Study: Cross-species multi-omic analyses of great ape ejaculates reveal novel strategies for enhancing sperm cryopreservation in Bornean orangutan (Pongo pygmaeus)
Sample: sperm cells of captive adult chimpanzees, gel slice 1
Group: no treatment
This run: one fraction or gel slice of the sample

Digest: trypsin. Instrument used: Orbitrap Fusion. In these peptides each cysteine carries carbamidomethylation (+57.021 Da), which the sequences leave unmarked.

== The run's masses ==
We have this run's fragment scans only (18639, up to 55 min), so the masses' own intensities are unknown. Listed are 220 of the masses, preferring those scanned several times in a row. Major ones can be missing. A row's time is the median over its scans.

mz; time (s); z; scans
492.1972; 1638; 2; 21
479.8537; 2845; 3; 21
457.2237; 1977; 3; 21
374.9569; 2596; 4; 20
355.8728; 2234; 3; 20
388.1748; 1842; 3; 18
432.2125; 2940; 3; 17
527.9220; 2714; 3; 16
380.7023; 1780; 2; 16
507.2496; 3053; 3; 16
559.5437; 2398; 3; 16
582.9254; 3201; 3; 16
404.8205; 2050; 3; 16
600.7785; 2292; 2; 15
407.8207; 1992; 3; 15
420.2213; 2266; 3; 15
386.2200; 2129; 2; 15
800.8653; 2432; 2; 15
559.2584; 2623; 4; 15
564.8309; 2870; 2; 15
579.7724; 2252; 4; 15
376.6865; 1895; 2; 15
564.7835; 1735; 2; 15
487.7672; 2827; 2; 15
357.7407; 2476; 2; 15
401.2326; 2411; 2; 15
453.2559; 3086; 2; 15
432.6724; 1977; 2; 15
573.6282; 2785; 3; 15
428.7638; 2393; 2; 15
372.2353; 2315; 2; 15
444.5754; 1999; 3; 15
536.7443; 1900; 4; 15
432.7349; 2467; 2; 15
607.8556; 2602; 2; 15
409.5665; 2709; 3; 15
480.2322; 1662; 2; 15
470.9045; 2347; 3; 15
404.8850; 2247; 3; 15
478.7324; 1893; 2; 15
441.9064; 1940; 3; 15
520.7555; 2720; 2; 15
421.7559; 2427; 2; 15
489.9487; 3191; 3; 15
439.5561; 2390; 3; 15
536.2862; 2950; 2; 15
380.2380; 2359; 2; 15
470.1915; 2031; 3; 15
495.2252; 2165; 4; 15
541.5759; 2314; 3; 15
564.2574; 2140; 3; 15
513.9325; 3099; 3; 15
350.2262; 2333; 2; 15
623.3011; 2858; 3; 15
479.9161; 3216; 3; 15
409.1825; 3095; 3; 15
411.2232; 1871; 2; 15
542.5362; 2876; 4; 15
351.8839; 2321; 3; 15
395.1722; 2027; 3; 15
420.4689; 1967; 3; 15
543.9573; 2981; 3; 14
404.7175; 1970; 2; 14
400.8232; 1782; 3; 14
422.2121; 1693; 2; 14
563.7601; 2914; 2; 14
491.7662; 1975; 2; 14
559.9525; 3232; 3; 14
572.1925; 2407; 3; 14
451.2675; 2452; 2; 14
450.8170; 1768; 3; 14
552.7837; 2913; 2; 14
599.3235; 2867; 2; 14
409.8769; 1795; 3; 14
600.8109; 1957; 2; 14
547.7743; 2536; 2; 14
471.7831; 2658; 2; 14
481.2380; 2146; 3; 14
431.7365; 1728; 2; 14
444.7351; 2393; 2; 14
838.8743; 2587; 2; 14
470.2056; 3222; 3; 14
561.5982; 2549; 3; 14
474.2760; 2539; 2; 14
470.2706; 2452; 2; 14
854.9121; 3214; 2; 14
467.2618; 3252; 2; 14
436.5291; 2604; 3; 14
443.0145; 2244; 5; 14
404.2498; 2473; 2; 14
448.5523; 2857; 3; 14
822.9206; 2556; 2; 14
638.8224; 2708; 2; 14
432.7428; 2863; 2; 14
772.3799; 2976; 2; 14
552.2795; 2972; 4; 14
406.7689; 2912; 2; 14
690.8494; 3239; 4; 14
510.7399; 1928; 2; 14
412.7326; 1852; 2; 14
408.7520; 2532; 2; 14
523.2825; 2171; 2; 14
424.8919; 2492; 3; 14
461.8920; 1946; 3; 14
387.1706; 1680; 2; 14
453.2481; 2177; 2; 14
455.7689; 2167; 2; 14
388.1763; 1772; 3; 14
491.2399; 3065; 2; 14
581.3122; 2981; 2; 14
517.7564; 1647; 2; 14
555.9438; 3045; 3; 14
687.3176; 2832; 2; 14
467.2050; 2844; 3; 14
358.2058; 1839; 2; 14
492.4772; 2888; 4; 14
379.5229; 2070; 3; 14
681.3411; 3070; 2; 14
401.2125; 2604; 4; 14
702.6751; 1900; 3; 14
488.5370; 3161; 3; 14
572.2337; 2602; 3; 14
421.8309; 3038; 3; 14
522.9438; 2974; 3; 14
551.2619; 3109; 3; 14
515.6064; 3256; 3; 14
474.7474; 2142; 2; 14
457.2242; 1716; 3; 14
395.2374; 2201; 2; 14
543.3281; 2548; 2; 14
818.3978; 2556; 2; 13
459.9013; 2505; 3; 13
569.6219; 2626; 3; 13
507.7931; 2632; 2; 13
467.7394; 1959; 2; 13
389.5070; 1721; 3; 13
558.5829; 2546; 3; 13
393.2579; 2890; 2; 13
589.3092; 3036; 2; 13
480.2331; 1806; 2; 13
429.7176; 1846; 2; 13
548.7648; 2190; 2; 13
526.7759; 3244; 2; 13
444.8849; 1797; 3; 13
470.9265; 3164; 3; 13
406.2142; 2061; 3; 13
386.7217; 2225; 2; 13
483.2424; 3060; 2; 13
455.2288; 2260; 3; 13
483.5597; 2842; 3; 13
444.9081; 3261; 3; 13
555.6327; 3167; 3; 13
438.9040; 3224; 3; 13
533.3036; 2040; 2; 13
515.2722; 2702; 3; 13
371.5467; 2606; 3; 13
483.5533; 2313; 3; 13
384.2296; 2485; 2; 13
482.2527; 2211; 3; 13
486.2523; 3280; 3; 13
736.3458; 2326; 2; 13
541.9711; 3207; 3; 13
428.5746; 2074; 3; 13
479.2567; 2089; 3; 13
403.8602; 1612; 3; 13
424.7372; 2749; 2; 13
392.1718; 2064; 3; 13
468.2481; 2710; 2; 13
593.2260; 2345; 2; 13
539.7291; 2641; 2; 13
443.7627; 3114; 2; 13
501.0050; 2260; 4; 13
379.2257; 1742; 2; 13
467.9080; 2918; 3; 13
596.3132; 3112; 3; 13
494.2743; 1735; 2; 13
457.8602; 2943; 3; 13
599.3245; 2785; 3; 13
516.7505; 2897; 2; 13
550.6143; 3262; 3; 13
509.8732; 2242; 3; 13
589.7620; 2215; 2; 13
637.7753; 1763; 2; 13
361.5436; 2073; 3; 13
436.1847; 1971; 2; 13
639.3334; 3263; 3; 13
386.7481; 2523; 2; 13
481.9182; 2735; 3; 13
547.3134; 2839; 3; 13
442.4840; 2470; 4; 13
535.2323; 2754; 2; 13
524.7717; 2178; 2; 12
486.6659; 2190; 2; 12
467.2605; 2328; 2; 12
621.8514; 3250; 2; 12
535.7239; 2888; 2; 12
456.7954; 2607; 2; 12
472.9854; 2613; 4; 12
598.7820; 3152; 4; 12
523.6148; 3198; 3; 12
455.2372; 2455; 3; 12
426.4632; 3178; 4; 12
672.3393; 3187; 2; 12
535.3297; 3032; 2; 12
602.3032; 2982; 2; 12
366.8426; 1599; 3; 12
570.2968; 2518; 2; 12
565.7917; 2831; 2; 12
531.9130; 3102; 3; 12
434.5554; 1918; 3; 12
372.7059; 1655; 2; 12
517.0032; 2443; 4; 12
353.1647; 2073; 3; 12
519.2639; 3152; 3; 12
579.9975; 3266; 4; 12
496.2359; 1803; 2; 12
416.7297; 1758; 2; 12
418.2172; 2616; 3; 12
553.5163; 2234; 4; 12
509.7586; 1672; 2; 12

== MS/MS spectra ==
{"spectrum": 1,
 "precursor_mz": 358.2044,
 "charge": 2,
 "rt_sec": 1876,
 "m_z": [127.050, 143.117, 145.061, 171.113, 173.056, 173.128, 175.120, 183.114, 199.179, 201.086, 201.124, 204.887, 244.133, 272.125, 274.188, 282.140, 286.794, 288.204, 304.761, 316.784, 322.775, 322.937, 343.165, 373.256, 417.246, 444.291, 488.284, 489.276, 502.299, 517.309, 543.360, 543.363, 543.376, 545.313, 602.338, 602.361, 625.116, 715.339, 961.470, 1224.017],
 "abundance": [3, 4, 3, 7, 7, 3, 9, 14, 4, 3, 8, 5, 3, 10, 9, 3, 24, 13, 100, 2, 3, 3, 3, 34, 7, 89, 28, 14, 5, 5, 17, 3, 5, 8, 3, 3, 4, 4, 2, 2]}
Peptide: GDVAVVR
Assignment confidence: 0.98
Peak assignments: 145.061 is a2 | 173.056 is b2 | 175.120 is y1 | 244.133 is a3 | 272.125 is b3 | 274.188 is y2 | 343.165 is b4 | 373.256 is y3 | 444.291 is y4 | 543.360 is y5

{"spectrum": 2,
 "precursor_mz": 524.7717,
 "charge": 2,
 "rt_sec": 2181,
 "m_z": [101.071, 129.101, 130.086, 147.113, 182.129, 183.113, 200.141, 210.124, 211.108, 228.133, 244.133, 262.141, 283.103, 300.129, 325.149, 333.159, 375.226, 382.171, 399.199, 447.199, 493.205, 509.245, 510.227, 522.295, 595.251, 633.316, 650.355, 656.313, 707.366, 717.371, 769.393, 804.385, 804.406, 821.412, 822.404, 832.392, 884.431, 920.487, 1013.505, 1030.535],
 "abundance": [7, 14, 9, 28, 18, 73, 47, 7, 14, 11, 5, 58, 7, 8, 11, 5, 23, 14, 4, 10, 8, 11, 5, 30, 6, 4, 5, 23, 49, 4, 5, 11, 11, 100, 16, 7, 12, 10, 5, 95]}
Peptide: QVNGQFIDK
Assignment confidence: 0.99
Peak assignments: 101.071 is a1 | 129.101 is y1-H2O | 130.086 is y1-NH3 | 147.113 is y1 | 200.141 is a2 | 210.124 is b2-H2O | 211.108 is b2-NH3 | 228.133 is b2 | 244.133 is y2-H2O | 262.141 is y2 | 300.129 is internal NGQ | 325.149 is b3-NH3 | 333.159 is internal GQF | 375.226 is y3 | 382.171 is b4-NH3 | 399.199 is b4 | 447.199 is internal NGQF | 509.245 is b5-H2O | 510.227 is b5-NH3 | 522.295 is y4 | 650.355 is y5 | 656.313 is b6-H2O | 707.366 is y6 | 769.393 is b7-H2O | 804.385 is y7-NH3 | 821.412 is y7 | 884.431 is b8-H2O | 920.487 is y8

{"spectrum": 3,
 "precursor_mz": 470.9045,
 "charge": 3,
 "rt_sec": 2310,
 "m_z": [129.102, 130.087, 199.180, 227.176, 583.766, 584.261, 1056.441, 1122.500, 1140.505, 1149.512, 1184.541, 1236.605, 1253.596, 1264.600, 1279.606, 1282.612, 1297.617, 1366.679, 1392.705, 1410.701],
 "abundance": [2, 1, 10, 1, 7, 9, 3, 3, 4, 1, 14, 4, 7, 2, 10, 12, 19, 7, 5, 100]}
Peptide: LIKEFSIYMTK + a potassium ion in place of a proton (+37.956 Da) (site open)
Assignment confidence: 0.40
Alternative assignments: other (0.60)
Peak assignments: 129.102 is y1-H2O | 130.087 is y1-NH3 | 199.180 is a2 | 227.176 is b2 | 583.766 is y9-H2O(2+) | 584.261 is y9-NH3(2+) | 1056.441 is y8 | 1184.541 is y9 | 1236.605 is a10 | 1264.600 is b10 | 1279.606 is y10-H2O | 1297.617 is y10 | 1410.701 is p

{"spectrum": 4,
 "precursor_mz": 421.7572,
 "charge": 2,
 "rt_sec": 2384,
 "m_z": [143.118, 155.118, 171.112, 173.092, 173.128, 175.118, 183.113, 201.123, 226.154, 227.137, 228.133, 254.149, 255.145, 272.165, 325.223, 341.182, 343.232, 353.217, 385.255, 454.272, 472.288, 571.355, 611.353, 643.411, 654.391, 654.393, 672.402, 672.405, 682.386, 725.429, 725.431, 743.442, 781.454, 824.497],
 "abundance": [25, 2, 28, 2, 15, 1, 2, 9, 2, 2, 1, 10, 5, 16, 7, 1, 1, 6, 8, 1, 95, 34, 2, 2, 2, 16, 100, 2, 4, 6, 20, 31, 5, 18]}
Peptide: VATVSLPR
Assignment confidence: 0.99
Peak assignments: 143.118 is a2 | 171.112 is b2 | 173.092 is internal AT | 173.128 is internal TV-CO | 175.118 is y1 | 183.113 is internal TV-H2O | 201.123 is internal TV | 228.133 is y4-NH3(2+) | 254.149 is b3-H2O | 255.145 is y2-NH3 | 272.165 is b3 | 353.217 is b4-H2O | 385.255 is y3 | 454.272 is y4-H2O | 472.288 is y4 | 571.355 is b6 | 654.393 is y6-H2O | 672.405 is y6 | 725.431 is y7-H2O | 743.442 is y7

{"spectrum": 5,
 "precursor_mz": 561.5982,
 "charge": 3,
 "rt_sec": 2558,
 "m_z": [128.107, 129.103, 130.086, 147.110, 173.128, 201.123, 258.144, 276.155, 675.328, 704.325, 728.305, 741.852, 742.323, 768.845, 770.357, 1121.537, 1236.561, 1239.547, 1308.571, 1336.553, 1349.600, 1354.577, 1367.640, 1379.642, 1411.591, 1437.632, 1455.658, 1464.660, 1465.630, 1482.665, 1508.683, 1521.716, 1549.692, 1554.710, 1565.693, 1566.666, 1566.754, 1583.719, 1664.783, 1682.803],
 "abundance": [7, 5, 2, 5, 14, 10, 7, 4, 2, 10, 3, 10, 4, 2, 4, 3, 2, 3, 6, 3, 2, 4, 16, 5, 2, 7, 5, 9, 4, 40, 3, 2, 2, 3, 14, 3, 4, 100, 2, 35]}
Peptide: VTDLVNQQQTLEEK and a calcium ion in place of two protons (+37.947 Da), position not fixed by the fragments
Assignment confidence: 0.40
Alternative assignments: other (0.60)
Peak assignments: 129.103 is y1-H2O | 130.086 is y1-NH3 | 147.110 is y1 | 173.128 is a2 | 201.123 is b2 | 258.144 is y2-H2O | 276.155 is y2 | 675.328 is y11-H2O(2+) | 741.852 is y12(2+) | 1236.561 is y10-H2O | 1367.640 is y11 | 1464.660 is y12-H2O | 1465.630 is y12-NH3 | 1482.665 is y12 | 1565.693 is y13-H2O | 1566.666 is y13-NH3 | 1583.719 is y13

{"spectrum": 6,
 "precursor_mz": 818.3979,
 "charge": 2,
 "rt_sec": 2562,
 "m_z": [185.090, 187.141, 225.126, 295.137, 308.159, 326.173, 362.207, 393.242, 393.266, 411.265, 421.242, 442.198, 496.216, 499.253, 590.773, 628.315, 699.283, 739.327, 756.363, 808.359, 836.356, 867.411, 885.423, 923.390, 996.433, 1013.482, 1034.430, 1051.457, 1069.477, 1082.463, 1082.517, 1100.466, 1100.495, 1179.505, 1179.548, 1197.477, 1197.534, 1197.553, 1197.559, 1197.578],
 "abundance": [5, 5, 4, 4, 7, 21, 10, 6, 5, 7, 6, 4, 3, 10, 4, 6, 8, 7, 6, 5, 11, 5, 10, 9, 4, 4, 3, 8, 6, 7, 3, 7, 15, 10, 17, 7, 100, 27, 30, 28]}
Peptide: (-17.03)-QITIPSQEQEHSQK
Assignment confidence: 0.99
Peak assignments: 225.126 is b2 | 308.159 is b3-H2O | 326.173 is b3 | 362.207 is y3 | 421.242 is b4-H2O | 442.198 is internal PSQE | 499.253 is y4 | 590.773 is y10-NH3(2+) | 628.315 is y5 | 739.327 is y6-NH3 | 756.363 is y6 | 867.411 is y7-H2O | 885.423 is y7 | 996.433 is y8-NH3 | 1013.482 is y8 | 1100.495 is y9 | 1179.548 is y10-H2O | 1197.553 is y10

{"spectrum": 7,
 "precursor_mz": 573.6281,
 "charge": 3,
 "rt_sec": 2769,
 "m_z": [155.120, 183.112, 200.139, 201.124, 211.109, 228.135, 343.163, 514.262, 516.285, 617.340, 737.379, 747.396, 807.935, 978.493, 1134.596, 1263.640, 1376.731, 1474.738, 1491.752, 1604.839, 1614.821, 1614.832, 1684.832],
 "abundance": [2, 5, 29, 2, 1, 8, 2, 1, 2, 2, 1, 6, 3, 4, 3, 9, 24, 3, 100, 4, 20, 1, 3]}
Peptide: NLDIERPTYTNLNR
Assignment confidence: 0.99
Peak assignments: 200.139 is a2 | 211.109 is b2-NH3 | 228.135 is b2 | 343.163 is b3 | 514.262 is internal DIER | 516.285 is y4 | 617.340 is y5 | 737.379 is y12-H2O(2+) | 978.493 is y8 | 1134.596 is y9 | 1263.640 is y10 | 1376.731 is y11 | 1474.738 is y12-NH3 | 1491.752 is y12 | 1604.839 is y13

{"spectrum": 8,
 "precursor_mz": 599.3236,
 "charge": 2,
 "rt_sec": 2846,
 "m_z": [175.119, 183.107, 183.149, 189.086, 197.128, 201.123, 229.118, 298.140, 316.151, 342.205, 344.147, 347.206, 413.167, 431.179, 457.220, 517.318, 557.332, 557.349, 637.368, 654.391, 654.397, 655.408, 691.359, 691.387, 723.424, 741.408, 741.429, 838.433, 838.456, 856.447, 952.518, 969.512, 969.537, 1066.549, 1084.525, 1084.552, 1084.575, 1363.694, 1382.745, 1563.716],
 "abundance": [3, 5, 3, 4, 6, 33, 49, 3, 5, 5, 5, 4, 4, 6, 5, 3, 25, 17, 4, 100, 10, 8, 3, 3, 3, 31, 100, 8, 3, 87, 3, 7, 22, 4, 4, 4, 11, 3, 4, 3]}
Peptide: LDIDSPPITAR
Assignment confidence: 0.99
Peak assignments: 175.119 is y1 | 201.123 is a2 | 229.118 is b2 | 298.140 is internal IDS-H2O | 316.151 is internal IDS | 342.205 is b3 | 344.147 is internal DID | 347.206 is y3 | 431.179 is internal DIDS | 457.220 is b4 | 557.332 is y5 | 637.368 is y6-NH3 | 654.391 is y6 | 723.424 is y7-H2O | 741.429 is y7 | 838.433 is y8-H2O | 856.447 is y8 | 952.518 is b9 | 969.537 is y9 | 1066.549 is y10-H2O | 1084.552 is y10

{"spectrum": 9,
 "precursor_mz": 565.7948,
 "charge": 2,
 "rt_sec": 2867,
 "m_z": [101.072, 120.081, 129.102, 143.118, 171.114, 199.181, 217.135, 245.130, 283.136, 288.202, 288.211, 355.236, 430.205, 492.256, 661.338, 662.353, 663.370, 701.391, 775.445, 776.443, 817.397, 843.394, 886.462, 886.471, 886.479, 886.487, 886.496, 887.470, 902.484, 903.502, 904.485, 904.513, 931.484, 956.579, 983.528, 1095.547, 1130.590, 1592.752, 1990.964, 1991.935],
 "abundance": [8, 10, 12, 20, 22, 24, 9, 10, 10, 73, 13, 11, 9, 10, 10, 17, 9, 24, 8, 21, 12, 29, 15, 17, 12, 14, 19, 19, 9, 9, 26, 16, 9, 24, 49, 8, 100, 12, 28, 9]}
Peptide: FPGQLNADLR
Assignment confidence: 0.90
Peak assignments: 101.072 is imm. Q | 120.081 is imm. F | 217.135 is a2 | 245.130 is b2 | 288.202 is y2 | 430.205 is b4 | 701.391 is y6 | 843.394 is b8 | 886.471 is y8 | 983.528 is y9 | 1130.590 is p

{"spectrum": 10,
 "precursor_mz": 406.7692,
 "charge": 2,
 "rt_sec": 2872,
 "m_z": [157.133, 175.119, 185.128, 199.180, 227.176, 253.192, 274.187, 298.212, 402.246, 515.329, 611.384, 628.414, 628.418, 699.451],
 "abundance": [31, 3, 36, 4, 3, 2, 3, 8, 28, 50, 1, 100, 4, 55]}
Peptide: LALLQVR
Assignment confidence: 0.99
Peak assignments: 157.133 is a2 | 175.119 is y1 | 185.128 is b2 | 199.180 is internal LL-CO | 227.176 is internal LL | 274.187 is y2 | 298.212 is b3 | 402.246 is y3 | 515.329 is y4 | 611.384 is y5-NH3 | 628.414 is y5 | 699.451 is y6

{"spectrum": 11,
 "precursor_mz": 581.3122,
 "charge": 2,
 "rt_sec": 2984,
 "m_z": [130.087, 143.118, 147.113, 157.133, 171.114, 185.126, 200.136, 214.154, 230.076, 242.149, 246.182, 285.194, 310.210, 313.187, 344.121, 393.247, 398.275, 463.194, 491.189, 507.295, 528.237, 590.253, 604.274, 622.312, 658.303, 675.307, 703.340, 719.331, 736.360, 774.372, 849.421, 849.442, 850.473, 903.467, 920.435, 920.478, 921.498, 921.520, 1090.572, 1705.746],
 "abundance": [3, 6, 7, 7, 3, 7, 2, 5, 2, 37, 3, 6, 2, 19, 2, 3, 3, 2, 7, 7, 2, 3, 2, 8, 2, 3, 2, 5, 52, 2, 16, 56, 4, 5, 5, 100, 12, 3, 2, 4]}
Peptide: AGIALNDNFVK
Assignment confidence: 0.99
Peak assignments: 130.087 is y1-NH3 | 143.118 is internal GI-CO | 147.113 is y1 | 157.133 is internal IA-CO | 171.114 is internal GI | 185.126 is internal IA | 214.154 is a3 | 230.076 is internal ND | 242.149 is b3 | 246.182 is y2 | 313.187 is b4 | 344.121 is internal NDN | 393.247 is y3 | 491.189 is internal NDNF | 507.295 is y4 | 622.312 is y5 | 719.331 is y6-NH3 | 736.360 is y6 | 849.442 is y7 | 903.467 is y8-NH3 | 920.478 is y8 | 1090.572 is y10

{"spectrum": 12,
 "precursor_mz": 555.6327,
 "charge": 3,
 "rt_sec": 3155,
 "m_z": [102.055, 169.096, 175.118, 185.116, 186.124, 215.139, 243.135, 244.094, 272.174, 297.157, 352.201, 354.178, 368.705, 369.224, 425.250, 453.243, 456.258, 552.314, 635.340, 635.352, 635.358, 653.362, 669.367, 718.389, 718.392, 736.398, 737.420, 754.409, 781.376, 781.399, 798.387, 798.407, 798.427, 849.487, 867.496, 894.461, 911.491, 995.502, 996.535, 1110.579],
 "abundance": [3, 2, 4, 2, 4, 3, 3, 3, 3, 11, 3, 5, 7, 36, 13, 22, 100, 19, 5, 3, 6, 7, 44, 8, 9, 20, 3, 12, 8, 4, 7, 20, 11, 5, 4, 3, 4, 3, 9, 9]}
Peptide: PAQGVVTTLENVSPPR
Assignment confidence: 0.99
Peak assignments: 102.055 is imm. E | 169.096 is b2 | 175.118 is y1 | 185.116 is y3(2+) | 215.139 is internal TL | 243.135 is internal LE | 244.094 is internal EN | 272.174 is y2 | 297.157 is b3 | 352.201 is y3-NH3 | 354.178 is b4 | 369.224 is y3 | 425.250 is a5 | 453.243 is b5 | 456.258 is y4 | 552.314 is b6 | 635.352 is b7-H2O | 653.362 is b7 | 669.367 is y6 | 736.398 is b8-H2O | 754.409 is b8 | 781.376 is y7-NH3 | 798.407 is y7 | 849.487 is b9-H2O | 867.496 is b9 | 894.461 is y8-NH3 | 911.491 is y8 | 995.502 is y9-NH3 | 996.535 is b10 | 1110.579 is b11

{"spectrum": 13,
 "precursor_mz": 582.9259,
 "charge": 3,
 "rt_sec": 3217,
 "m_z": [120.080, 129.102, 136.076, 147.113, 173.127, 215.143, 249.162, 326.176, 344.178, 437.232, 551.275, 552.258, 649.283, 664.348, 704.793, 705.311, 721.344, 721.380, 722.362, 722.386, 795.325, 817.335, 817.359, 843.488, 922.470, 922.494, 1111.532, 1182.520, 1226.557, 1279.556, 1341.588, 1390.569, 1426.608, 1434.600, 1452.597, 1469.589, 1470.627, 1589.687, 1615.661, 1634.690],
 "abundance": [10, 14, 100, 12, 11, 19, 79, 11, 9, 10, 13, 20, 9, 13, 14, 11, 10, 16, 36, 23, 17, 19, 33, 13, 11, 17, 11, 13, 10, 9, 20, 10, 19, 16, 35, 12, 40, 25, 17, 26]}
Peptide: LYEDDETPGALSGLTK + a calcium ion in place of two protons (+37.947 Da) (site open)
Assignment confidence: 0.40
Alternative assignments: other (0.60)
Peak assignments: 129.102 is y1-H2O | 136.076 is imm. Y | 147.113 is y1 | 249.162 is a2 | 843.488 is y9 | 1111.532 is y11 | 1226.557 is y12 | 1341.588 is y13 | 1470.627 is y14

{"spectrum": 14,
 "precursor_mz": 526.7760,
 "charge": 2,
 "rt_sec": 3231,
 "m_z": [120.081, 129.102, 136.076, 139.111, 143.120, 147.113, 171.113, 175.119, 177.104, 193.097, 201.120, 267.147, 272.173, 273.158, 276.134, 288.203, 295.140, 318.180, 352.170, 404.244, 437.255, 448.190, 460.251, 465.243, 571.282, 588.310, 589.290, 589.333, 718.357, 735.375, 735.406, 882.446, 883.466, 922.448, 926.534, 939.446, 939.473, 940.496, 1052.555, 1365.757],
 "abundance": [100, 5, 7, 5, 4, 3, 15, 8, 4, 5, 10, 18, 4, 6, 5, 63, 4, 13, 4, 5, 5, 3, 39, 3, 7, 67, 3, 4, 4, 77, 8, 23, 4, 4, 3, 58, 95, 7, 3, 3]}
Peptide: IGFFQGDIR
Assignment confidence: 0.99
Peak assignments: 120.081 is imm. F | 143.120 is a2 | 171.113 is b2 | 175.119 is y1 | 276.134 is internal FQ | 288.203 is y2 | 318.180 is b3 | 460.251 is y4 | 571.282 is y5-NH3 | 588.310 is y5 | 718.357 is y6-NH3 | 735.375 is y6 | 882.446 is y7 | 922.448 is y8-NH3 | 939.473 is y8 | 1052.555 is p

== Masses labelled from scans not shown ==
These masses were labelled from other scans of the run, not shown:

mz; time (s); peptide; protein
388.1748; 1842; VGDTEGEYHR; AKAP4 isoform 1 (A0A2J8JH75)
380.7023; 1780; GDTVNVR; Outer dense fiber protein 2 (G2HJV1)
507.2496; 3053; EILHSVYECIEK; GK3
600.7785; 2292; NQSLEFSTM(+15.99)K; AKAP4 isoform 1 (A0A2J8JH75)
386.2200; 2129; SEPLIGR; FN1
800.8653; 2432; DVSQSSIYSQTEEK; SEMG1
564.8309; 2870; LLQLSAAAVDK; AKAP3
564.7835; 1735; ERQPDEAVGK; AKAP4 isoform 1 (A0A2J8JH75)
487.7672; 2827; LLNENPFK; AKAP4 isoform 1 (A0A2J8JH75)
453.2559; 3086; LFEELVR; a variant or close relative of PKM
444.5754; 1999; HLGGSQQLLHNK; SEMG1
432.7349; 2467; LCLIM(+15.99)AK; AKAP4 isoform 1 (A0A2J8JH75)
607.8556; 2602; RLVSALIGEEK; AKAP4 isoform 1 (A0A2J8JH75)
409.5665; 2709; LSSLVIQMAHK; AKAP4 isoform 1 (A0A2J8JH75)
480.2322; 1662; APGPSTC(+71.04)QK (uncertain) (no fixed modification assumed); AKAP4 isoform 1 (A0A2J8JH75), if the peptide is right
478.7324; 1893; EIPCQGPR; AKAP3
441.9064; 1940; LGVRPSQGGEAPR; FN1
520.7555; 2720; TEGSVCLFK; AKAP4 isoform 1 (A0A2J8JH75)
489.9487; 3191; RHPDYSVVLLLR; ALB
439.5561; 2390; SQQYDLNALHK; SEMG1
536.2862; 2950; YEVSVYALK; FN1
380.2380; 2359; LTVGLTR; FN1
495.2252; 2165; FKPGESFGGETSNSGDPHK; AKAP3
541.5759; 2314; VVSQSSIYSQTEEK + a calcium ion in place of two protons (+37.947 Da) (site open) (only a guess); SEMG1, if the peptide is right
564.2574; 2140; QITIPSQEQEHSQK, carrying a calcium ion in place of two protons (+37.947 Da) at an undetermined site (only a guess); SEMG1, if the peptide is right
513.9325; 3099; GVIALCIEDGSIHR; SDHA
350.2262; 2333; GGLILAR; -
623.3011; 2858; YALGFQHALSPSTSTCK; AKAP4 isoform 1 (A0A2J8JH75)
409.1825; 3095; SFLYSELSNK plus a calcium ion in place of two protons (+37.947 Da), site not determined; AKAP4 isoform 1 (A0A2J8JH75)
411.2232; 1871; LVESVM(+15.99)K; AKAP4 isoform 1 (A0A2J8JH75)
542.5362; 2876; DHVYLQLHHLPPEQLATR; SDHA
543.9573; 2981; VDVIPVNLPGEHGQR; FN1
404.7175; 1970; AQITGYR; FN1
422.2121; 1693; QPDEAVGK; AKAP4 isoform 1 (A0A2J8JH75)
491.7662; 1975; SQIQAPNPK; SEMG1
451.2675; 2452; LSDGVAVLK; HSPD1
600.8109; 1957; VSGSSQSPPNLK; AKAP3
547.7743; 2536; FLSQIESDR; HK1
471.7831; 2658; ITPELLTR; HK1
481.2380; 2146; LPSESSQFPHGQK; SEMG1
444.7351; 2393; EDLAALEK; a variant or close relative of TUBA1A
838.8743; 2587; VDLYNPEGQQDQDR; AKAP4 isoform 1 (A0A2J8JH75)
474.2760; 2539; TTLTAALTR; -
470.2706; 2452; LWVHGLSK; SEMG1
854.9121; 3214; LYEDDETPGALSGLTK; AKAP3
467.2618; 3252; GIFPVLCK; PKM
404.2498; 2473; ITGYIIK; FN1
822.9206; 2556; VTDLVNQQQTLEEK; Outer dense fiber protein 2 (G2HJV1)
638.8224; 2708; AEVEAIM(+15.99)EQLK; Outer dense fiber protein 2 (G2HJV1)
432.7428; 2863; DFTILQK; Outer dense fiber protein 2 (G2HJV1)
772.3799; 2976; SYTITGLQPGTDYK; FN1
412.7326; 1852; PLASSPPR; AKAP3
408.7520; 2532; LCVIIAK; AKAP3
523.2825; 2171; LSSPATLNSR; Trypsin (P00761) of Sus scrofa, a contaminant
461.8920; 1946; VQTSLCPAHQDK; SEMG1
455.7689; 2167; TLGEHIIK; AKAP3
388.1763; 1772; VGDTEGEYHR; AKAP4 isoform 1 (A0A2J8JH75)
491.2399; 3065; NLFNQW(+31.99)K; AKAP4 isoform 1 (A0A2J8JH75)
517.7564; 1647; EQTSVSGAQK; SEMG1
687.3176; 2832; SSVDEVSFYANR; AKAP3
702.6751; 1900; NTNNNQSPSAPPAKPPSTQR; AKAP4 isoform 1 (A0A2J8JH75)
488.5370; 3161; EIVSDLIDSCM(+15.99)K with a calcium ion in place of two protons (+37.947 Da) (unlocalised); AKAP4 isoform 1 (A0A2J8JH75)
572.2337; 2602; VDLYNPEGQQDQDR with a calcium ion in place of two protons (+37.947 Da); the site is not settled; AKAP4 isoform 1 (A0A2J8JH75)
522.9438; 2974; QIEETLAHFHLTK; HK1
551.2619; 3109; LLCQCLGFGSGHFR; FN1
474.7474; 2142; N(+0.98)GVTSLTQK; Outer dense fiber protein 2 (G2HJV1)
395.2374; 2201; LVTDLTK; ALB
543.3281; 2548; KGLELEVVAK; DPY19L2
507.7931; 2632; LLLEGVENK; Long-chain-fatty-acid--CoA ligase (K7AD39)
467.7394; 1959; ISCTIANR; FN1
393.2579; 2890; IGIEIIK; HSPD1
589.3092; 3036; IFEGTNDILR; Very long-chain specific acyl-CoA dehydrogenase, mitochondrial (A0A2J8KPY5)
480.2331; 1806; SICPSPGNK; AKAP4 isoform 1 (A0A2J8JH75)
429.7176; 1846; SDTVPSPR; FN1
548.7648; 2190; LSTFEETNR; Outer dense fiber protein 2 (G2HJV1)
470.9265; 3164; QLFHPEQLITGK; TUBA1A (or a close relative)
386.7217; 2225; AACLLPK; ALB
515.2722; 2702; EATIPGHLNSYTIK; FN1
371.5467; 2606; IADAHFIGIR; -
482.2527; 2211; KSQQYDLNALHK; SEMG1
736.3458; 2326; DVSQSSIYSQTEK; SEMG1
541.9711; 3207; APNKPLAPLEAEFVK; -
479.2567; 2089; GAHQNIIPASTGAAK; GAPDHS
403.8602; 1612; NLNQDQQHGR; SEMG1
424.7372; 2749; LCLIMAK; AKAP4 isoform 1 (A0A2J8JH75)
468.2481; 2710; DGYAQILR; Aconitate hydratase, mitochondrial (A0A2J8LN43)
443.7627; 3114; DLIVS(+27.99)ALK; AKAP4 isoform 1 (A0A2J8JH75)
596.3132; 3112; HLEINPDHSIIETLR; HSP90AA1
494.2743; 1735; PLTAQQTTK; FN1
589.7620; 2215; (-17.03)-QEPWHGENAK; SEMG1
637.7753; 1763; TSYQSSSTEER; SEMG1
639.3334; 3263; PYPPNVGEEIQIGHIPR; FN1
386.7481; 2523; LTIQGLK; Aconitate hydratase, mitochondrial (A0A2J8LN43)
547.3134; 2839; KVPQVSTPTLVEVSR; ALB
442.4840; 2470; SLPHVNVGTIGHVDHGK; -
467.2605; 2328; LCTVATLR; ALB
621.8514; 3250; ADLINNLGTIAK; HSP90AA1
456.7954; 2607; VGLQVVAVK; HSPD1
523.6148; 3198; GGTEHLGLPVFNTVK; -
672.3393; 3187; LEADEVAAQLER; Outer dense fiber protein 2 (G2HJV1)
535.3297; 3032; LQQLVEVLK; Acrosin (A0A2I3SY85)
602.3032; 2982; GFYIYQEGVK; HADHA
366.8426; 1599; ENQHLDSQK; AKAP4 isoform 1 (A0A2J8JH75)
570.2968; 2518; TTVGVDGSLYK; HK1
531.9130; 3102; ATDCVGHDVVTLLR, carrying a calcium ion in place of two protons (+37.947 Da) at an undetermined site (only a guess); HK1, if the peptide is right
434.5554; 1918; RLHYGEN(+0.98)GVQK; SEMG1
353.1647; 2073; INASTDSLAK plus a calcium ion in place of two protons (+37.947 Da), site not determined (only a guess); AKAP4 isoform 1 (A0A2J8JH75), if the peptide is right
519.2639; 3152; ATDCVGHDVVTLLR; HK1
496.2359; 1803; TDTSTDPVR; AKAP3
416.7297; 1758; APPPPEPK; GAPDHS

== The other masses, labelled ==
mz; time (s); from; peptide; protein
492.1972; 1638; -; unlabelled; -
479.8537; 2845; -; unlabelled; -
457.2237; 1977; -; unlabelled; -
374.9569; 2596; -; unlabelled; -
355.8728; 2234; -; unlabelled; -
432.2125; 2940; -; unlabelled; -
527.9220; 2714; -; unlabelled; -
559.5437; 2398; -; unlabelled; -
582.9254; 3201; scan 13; LYEDDETPGALSGLTK with a calcium ion in place of two protons (+37.947 Da) (unlocalised) (only a guess); AKAP3, if the peptide is right
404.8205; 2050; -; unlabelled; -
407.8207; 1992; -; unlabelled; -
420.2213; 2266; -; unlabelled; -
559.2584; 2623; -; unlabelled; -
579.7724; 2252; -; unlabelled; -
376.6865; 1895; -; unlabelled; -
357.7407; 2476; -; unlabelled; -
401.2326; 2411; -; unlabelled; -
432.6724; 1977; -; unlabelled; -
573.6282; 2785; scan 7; NLDIERPTYTNLNR; TUBA1A (or a close relative)
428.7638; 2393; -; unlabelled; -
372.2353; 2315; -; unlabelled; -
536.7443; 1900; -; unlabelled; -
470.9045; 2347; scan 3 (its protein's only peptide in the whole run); LIKEFSIYMTK with a potassium ion in place of a proton (+37.956 Da) (unlocalised) (only a guess); GOT2, if the peptide is right (rests on one peptide)
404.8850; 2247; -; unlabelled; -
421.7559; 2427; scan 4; VATVSLPR; Trypsin (P00761) of Sus scrofa, a contaminant
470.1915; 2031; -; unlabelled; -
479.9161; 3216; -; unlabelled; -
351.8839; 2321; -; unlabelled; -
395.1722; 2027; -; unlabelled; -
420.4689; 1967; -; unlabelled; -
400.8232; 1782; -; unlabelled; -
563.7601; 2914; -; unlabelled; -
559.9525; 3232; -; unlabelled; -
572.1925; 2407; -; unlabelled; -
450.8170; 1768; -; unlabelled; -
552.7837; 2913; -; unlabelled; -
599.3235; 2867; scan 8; LDIDSPPITAR; PKM
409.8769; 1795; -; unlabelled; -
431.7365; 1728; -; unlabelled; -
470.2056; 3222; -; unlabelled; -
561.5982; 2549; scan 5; VTDLVNQQQTLEEK plus a calcium ion in place of two protons (+37.947 Da), site not determined (only a guess); Outer dense fiber protein 2 (G2HJV1), if the peptide is right
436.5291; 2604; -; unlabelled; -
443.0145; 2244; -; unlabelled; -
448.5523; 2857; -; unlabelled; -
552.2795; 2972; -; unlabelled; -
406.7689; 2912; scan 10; LALLQVR; HK1
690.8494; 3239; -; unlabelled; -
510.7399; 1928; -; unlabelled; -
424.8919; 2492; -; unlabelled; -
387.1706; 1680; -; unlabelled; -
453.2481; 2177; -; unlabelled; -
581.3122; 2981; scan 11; AGIALNDNFVK; GAPDHS
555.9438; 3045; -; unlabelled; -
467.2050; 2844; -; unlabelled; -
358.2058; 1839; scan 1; GDVAVVR; HADHA
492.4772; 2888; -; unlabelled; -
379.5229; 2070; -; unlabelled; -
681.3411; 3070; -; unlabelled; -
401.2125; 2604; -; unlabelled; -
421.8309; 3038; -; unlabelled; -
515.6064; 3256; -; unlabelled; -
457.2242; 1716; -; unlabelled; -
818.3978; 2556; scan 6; (-17.03)-QITIPSQEQEHSQK; SEMG1
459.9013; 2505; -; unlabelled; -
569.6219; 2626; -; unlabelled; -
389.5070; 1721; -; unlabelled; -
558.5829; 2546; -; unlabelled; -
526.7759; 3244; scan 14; IGFFQGDIR; Long-chain-fatty-acid--CoA ligase (K7AD39)
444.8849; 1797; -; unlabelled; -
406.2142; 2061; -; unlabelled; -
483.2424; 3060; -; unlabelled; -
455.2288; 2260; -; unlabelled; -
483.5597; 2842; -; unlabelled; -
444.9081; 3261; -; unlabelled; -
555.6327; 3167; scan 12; PAQGVVTTLENVSPPR; FN1
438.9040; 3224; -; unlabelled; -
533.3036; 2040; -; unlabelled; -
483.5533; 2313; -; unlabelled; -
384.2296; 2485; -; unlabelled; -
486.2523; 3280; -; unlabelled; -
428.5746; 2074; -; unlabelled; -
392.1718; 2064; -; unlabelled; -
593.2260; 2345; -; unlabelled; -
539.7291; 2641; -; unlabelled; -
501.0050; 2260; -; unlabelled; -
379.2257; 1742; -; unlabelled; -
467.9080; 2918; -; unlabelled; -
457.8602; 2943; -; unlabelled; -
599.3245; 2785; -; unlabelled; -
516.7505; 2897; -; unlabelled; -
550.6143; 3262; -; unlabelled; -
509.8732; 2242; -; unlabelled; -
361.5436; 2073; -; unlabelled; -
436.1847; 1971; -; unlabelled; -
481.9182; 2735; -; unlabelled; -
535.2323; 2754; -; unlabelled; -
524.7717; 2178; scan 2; QVNGQFIDK; AKAP4 isoform 1 (A0A2J8JH75)
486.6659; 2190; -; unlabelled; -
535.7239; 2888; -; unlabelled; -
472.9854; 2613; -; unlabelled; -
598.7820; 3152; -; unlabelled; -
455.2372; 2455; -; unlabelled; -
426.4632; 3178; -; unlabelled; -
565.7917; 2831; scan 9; FPGQLNADLR; TUBB (or a close relative)
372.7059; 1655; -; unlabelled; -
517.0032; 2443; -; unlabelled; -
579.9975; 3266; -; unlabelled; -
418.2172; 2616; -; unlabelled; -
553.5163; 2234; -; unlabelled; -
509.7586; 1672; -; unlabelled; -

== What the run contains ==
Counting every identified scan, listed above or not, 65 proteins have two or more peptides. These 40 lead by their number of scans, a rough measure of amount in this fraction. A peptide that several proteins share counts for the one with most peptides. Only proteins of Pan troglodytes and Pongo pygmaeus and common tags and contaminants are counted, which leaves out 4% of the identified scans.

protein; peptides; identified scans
AKAP4 isoform 1 (CK820_G0047716, A0A2J8JH75); 45; 1266
Semenogelin I isoform a preproprotein (SEMG1, A4K2P2); 26; 544
Fibronectin (FN1, A0A6D2WFV4); 44; 499
AKAP3 isoform 1 (AKAP3, A0A6D2XEQ1); 29; 290
Outer dense fiber protein 2 (G2HJV1); 21; 290
hexokinase (HK1, H2Q206); 23; 264
Albumin (ALB, H2RBT1); 25; 234
Pyruvate kinase (PKM, A0A2I3TKQ7); 15; 145
Aconitate hydratase, mitochondrial (CK820_G0027527, A0A2J8LN43); 17; 106
Tubulin alpha-1A chain (TUBA1A, A5A6J1); 7; 88
Trifunctional enzyme subunit alpha, mitochondrial (HADHA, H2QHK4); 14; 84
Very long-chain specific acyl-CoA dehydrogenase, mitochondrial (CK820_G0036837, A0A2J8KPY5); 12; 82
Glyceraldehyde-3-phosphate dehydrogenase (GAPDHS, H2QG30); 9; 80
Long-chain-fatty-acid--CoA ligase (CK820_G0031730, K7AD39); 12; 78
60 kDa heat shock protein, mitochondrial (HSPD1, K7D0W0); 10; 77
Lactotransferrin (CK820_G0005229, A0A2J8PAE9); 12; 75
Heat shock protein HSP 90-alpha (HSP90AA1, A5A6K9); 11; 75
Succinate dehydrogenase [ubiquinone] flavoprotein subunit, mitochondrial (SDHA, K7BP66); 10; 72
Dpy-19-like 2 (DPY19L2, H2Q6D7); 7; 64
Heat shock-related 70 kDa protein 2 (HSPA2, A0A2I3STG6); 11; 59
Testis specific 10 (TSGA10, H2R2D3); 10; 59
Trypsin (P00761, Sus scrofa), a common contaminant; 2; 49
glycerol kinase (GK3, A0A2I3RI51); 7; 47
Keratin, type II cytoskeletal 1 (KRT1, A5A6M6); 7; 43
Acetyltransferase component of pyruvate dehydrogenase complex (DLAT, K7CCG1); 7; 37
Dihydrolipoyl dehydrogenase (DLD, K7DCW7); 5; 32
Calcium-binding tyrosine phosphorylation-regulated protein (CABYR, A0A6D2Y3N8); 3; 32
ATP-dependent 6-phosphofructokinase (PFKP, A0A2I3TQE1); 6; 29
2-oxoglutarate dehydrogenase complex component E1 (OGDH, A0A6D2XF61); 6; 28
Calicin (CCIN, H2R6P2); 6; 25
Succinyl-CoA:3-ketoacid-coenzyme A transferase (G2HGY4); 3; 24
Outer dense fiber protein 1 (ODF1, G2HE25); 5; 23
Cartilage acidic protein 1 (CRTAC1, H2Q2D9); 7; 22
Tubulin beta chain (TUBB, Q7JJU6); 4; 22
Acrosin (A0A2I3SY85); 3; 22
Mitochondria-eating protein (CK820_G0003170, A0A803KL28); 5; 20
Heat shock 70 kDa protein 1-like (CK820_G0006881, A0A2J8NY09); 3; 17
SLC2A14 isoform 1 (SLC2A14, A0A6D2XK11); 2; 16
Dynein axonemal heavy chain 17 (DNAH17, A0A2I3TJ66); 6; 15
Glutathione S-transferase (CK820_G0043735, A0A6D2X6L8); 3; 15